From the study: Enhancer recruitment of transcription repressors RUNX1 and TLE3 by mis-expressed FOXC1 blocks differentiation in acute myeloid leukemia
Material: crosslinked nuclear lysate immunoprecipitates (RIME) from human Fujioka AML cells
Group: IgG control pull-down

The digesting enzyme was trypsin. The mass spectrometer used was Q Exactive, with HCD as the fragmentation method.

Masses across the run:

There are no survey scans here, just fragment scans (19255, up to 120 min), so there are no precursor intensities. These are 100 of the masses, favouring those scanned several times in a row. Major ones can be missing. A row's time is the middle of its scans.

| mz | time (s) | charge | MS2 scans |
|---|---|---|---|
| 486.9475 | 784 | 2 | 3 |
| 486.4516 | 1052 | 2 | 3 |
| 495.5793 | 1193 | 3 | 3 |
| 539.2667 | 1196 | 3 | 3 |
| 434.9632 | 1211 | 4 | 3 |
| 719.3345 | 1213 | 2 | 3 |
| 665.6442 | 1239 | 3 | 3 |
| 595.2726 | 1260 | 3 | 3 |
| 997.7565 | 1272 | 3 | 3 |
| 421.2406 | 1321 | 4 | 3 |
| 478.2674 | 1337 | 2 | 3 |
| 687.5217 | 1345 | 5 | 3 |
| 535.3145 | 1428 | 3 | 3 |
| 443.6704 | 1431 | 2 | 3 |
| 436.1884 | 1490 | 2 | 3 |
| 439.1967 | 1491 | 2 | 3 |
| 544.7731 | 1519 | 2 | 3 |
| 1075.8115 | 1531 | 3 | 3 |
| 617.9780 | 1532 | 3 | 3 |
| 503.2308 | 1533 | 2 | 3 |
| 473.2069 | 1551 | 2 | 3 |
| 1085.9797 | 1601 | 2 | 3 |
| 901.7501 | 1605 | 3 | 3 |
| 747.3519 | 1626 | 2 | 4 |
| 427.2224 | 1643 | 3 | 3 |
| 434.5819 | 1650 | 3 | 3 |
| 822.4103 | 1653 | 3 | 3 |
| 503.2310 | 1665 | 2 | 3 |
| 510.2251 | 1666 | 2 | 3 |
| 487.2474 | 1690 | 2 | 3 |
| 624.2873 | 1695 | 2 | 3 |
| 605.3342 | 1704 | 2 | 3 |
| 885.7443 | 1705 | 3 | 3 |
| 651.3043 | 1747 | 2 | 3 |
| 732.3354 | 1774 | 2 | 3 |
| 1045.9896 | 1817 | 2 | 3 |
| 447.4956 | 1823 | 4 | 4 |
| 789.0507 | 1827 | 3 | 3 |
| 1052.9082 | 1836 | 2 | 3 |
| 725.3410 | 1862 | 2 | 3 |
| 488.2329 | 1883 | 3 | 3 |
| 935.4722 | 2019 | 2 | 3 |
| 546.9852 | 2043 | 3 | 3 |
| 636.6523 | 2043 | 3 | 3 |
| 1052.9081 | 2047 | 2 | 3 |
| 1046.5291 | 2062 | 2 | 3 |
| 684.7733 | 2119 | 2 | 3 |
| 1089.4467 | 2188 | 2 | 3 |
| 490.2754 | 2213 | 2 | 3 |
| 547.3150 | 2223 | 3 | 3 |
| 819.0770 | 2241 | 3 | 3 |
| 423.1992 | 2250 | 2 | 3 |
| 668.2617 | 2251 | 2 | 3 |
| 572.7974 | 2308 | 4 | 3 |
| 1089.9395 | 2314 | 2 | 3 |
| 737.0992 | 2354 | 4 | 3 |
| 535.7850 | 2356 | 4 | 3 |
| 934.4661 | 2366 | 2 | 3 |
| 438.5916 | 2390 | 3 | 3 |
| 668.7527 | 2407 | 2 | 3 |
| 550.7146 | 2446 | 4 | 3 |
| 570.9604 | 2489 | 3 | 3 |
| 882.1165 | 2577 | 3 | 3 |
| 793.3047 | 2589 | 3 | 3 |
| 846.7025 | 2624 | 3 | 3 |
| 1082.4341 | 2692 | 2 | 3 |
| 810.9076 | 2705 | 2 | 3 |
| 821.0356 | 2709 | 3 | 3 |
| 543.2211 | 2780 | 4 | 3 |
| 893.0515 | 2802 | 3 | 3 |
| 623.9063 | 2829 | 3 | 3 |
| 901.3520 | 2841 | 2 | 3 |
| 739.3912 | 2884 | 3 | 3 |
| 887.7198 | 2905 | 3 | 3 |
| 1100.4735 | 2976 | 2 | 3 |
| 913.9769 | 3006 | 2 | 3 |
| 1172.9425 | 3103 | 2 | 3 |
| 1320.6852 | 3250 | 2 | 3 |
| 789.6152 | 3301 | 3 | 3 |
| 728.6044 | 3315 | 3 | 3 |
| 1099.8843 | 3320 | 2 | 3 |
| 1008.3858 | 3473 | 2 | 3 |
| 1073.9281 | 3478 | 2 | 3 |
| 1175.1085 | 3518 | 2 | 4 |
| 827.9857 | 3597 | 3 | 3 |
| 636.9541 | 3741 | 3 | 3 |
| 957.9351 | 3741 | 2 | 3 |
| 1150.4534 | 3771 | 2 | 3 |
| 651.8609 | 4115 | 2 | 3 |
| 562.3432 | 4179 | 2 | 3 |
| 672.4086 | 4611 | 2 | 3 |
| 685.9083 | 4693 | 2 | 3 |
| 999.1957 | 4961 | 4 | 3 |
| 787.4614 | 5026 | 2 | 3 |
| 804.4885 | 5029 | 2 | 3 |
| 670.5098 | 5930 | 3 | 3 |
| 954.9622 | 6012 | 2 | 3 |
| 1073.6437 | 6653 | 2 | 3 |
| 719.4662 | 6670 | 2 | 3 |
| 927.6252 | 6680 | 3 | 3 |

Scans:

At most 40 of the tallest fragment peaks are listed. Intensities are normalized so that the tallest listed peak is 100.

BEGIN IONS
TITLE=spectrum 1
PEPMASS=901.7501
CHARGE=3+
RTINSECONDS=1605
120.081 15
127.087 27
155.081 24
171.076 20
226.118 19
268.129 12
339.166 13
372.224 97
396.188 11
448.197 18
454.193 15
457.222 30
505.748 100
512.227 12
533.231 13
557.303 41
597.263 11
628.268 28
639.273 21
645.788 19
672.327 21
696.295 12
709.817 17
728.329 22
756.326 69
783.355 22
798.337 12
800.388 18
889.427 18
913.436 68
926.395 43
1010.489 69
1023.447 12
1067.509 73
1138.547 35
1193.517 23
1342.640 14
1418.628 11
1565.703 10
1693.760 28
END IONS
Explained peaks:
y4	372.224
y6	557.303
y7	672.327
y9	800.388
y10	913.436
y10^2	457.222
y11	1010.489
y11^2	505.748
y12	1067.509
y13	1138.547
y15	1342.640
y20^2	889.427
b8	756.326
b10	926.395
b11	1023.447
b11^2	512.227
b13	1193.517
b13^2	597.263
b14^2	645.788
b16	1418.628
b16^2	709.817
b17	1565.703
b17^2	783.355
b19	1693.760
a8	728.329
int GP-28	127.087
int GP	155.081
int P[Oxidation]G	171.076
int QP	226.118
int P[Oxidation]GP	268.129
int P[Oxidation]GPA	339.166
int P[Oxidation]GPAG	396.188
int PP[Oxidation]GAD	454.193
int P[Oxidation]GDRGE	628.268
Imm-F	120.081
Ranking:
1) GAP[Oxidation]GDRGEP[Oxidation]GPP[Oxidation]GPAGFAGPP[Oxidation]GADGQPGAK (weak)

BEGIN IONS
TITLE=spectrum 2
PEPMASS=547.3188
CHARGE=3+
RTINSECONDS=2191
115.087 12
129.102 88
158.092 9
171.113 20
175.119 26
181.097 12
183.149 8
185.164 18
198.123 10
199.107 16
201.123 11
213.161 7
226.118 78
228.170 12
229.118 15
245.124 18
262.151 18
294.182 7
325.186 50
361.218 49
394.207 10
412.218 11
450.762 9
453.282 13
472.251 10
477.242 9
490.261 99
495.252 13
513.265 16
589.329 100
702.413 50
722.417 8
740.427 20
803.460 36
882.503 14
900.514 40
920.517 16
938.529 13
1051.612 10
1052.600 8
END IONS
Explained peaks:
y1	175.119
y2	262.151
y3	361.218
y4	490.261
y5	589.329
y6	702.413
y7	803.460
y8	900.514
y8^2	450.762
b2	228.170
b4	453.282
b7	740.427
b9	938.529
b10	1051.612
y1-17	158.092
y2-17	245.124
y4-18	472.251
y8-18	882.503
b7-18	722.417
b9-18	920.517
int TP-28	171.113
int TP-18	181.097
int LV-28	185.164
int PQ-28	198.123
int TP	199.107
int VE-28	201.123
int LV	213.161
int PQ	226.118
int VE	229.118
int VPQ	325.186
int PQVS	412.218
int PQVST	513.265
Ranking:
1) KVPQVSTPTLVEVSR (very strong)

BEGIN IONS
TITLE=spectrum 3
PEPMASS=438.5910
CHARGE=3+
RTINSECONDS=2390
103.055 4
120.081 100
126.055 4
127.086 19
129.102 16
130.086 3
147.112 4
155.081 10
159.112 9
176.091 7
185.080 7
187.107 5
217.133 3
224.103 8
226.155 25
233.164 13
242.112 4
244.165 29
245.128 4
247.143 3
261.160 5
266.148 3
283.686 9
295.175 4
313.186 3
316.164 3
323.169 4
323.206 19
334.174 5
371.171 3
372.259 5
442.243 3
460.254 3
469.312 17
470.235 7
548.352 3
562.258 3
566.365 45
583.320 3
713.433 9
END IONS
Explained peaks:
y1	147.112
y2	244.165
y3	372.259
y4	469.312
y5	566.365
y5^2	283.686
y6	713.433
b2	155.081
b3	242.112
y1-18	129.102
y1-17	130.086
y2-18	226.155
b3-18	224.103
b4-18	323.169
b5-18	470.235
b6-18	583.320
a2	127.086
int SV-28	159.112
int SV	187.107
int FP-28	217.133
int FL-28	233.164
int FP	245.128
int VF	247.143
int FL	261.160
int SVF-18	316.164
int PPK	323.206
int SVF	334.174
Imm-F	120.081
Ranking:
1) GPSVFLFPPKPK (moderate)
2) GPSVFIFPPKPK (very weak)

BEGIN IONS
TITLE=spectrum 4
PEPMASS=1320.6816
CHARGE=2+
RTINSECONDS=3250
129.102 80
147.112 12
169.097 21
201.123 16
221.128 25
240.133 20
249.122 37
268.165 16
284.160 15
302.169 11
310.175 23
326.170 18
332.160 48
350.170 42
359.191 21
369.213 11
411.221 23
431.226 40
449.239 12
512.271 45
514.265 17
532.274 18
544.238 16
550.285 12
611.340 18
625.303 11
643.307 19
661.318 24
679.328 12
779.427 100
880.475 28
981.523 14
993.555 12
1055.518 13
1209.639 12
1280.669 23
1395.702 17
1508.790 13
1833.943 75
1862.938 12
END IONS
Explained peaks:
y1	147.112
y2	310.175
y3	411.221
y4	512.271
y5	611.340
y7	779.427
y8	880.475
y9	993.555
y11	1209.639
y12	1280.669
y13	1395.702
y14	1508.790
y17	1833.943
y18^2	981.523
b2	249.122
b3	350.170
b4	449.239
b5	550.285
b6	679.328
y1-18	129.102
b3-18	332.160
b4-18	431.226
b5-18	532.274
b6-18	661.318
a2	221.128
int PA	169.097
int TV	201.123
int PAV	268.165
int TVT-18	284.160
int TVT	302.169
int PEV	326.170
int TEK	359.191
int TPAV	369.213
Ranking:
1) TFTVTEKPEVIDASELTPAVTTYK (very strong)

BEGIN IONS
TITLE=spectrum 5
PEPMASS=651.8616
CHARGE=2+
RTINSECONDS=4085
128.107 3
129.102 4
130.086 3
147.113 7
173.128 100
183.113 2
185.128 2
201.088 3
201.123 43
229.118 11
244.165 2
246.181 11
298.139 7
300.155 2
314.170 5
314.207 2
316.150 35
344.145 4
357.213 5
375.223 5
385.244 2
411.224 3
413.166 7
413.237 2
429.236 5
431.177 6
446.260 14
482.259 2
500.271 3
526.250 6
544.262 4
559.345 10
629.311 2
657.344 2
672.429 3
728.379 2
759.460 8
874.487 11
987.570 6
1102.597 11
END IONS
Explained peaks:
y1	147.113
y2	246.181
y3	375.223
y4	446.260
y5	559.345
y6	672.429
y7	759.460
y8	874.487
y9	987.570
y10	1102.597
b2	201.123
b3	316.150
b4	429.236
b5	544.262
y1-18	129.102
y1-17	130.086
y3-18	357.213
b2-18	183.113
b3-18	298.139
b4-18	411.224
b5-18	526.250
a2	173.128
int IA	185.128
int AE	201.088
int LD	229.118
int AEV	300.155
int IAE	314.170
int SII	314.207
int DLD	344.145
int SIIA	385.244
int IAEV	413.237
int DLDS	431.177
Ranking:
1) SLDLDSIIAEVK (very strong)

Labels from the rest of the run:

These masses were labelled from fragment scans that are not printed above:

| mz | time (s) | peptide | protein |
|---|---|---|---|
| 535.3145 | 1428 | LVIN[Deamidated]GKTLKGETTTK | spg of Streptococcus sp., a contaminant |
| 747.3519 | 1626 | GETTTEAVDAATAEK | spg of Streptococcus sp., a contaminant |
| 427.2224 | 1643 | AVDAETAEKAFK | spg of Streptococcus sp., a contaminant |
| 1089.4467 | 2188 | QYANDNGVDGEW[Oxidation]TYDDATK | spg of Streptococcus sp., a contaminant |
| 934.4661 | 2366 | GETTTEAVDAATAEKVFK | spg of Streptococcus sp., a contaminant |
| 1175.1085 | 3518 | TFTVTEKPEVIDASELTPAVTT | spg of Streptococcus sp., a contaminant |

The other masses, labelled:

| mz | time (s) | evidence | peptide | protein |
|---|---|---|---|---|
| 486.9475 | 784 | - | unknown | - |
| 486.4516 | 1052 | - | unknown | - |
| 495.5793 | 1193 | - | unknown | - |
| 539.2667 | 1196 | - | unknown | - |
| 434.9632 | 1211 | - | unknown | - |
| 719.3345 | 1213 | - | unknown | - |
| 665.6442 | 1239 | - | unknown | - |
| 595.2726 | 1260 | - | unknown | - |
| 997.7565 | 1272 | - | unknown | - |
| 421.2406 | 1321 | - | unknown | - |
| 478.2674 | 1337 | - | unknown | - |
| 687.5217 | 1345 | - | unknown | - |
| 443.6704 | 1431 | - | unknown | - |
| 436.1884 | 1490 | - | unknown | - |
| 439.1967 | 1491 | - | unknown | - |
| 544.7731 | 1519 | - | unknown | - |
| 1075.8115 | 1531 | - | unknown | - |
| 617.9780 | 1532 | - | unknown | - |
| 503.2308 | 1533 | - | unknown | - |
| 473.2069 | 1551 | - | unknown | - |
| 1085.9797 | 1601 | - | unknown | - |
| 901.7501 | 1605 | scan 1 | GAP[Oxidation]GDRGEP[Oxidation]GPP[Oxidation]GPAGFAGPP[Oxidation]GADGQPGAK (uncertain) | COL1A1, if the peptide is right |
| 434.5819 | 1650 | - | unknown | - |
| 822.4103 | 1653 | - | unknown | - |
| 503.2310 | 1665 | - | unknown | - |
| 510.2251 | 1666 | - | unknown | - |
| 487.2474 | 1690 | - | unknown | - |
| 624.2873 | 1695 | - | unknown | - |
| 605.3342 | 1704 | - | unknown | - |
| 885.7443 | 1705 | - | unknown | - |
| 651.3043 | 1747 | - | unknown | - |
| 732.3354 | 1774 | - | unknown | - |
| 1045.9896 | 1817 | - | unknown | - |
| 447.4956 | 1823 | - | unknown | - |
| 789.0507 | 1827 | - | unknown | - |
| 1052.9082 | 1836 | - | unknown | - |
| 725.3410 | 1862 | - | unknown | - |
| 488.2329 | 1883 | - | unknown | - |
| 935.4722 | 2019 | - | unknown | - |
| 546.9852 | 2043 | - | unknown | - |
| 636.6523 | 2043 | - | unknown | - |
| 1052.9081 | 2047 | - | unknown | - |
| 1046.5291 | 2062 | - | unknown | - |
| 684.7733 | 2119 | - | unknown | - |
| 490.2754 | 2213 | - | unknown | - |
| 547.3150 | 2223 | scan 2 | KVPQVSTPTLVEVSR | ALB of Bos taurus, a contaminant |
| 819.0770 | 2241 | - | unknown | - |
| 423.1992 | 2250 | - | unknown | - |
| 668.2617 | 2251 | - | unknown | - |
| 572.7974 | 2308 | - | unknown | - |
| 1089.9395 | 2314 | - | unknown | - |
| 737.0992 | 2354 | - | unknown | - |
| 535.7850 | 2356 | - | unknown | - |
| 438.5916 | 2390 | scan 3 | GPSVFLFPPKPK (I or L uncertain) | Immunoglobulin gamma-1 heavy chain (P0DOX5) (or a close relative) |
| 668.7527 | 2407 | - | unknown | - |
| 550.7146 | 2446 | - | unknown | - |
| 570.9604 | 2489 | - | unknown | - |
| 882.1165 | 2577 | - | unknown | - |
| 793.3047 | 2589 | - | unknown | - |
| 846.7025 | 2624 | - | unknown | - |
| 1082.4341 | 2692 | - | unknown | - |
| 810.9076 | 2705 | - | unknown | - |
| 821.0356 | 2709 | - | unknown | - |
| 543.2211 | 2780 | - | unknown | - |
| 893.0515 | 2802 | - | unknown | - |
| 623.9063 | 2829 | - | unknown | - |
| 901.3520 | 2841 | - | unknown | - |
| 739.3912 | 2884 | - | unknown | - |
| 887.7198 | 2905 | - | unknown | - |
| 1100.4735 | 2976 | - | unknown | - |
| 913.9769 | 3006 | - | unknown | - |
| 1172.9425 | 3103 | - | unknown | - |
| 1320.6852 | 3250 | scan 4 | TFTVTEKPEVIDASELTPAVTTYK | spg of Streptococcus sp., a contaminant |
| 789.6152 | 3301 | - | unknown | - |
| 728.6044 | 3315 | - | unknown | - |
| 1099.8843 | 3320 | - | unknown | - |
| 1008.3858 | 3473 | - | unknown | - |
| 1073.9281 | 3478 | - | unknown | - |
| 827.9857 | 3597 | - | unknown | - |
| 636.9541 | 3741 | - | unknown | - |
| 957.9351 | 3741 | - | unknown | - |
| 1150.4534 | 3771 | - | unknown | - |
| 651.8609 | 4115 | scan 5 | SLDLDSIIAEVK | KRT1 (or a close relative), a contaminant |
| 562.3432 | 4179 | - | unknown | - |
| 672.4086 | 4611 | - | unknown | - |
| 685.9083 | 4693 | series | probably a PEG-type polymer or detergent, in a series with steps of C2H4O | - |
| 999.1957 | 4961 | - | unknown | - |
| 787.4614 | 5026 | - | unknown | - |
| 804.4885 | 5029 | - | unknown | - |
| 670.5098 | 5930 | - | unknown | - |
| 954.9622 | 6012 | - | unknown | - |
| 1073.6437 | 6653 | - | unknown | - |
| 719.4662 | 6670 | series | probably a PEG-type polymer or detergent, in a series with steps of C2H4O | - |
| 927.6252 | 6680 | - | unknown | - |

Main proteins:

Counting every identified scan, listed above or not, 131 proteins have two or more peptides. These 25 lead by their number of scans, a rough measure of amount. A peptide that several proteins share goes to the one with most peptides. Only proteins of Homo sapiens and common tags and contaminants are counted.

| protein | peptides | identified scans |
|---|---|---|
| Immunoglobulin G-binding protein G (spg, P06654, Streptococcus sp.), a common contaminant | 90 | 411 |
| Collagen alpha-1(I) chain (COL1A1, P02452) | 44 | 125 |
| Keratin, type II cytoskeletal 1 (KRT1, P04264), a common contaminant | 38 | 69 |
| Keratin, type I cytoskeletal 10 (KRT10, P13645), a common contaminant | 33 | 62 |
| Keratin, type I cytoskeletal 9 (KRT9, P35527), a common contaminant | 29 | 52 |
| Keratin, type II cytoskeletal 2 epidermal (KRT2, P35908), a common contaminant | 31 | 45 |
| Albumin (ALB, P02769, Bos taurus), a common contaminant | 20 | 31 |
| Collagen alpha-2(I) chain (COL1A2, P08123) | 11 | 23 |
| Keratin, type I cytoskeletal 14 (KRT14, P02533), a common contaminant | 17 | 21 |
| Apolipoprotein A-I (APOA1, P15497, Bos taurus), a common contaminant | 17 | 19 |
| Immunoglobulin G-binding protein A (spa, P38507, Staphylococcus aureus), a common contaminant | 14 | 19 |
| Trypsin (P00761, Sus scrofa), a common contaminant | 10 | 19 |
| Keratin, type II cytoskeletal 5 (KRT5, P13647), a common contaminant | 12 | 16 |
| Immunoglobulin gamma-1 heavy chain (P0DOX5) (or a close relative) | 3 | 14 |
| Transferrin receptor protein 1 (TFRC, P02786) | 13 | 13 |
| Heat shock cognate 71 kDa protein (HSPA8, P11142) | 11 | 12 |
| Actin, cytoplasmic 2 (ACTG1, P63261) (or a close relative) | 9 | 12 |
| Moesin (MSN, P26038) | 11 | 11 |
| Tubulin beta chain (TUBB, P07437) | 10 | 11 |
| Histone H4 (H4C1, P62805) | 8 | 11 |
| Pyruvate kinase PKM (PKM, P14618) | 9 | 9 |
| Collagen alpha-1(III) chain (COL3A1, P02461) | 5 | 9 |
| Heterogeneous nuclear ribonucleoproteins A2/B1 (HNRNPA2B1, P22626) | 8 | 8 |
| Peroxisomal multifunctional enzyme type 2 (HSD17B4, P51659) | 7 | 7 |
| Cathepsin D (CTSD, P07339) | 6 | 7 |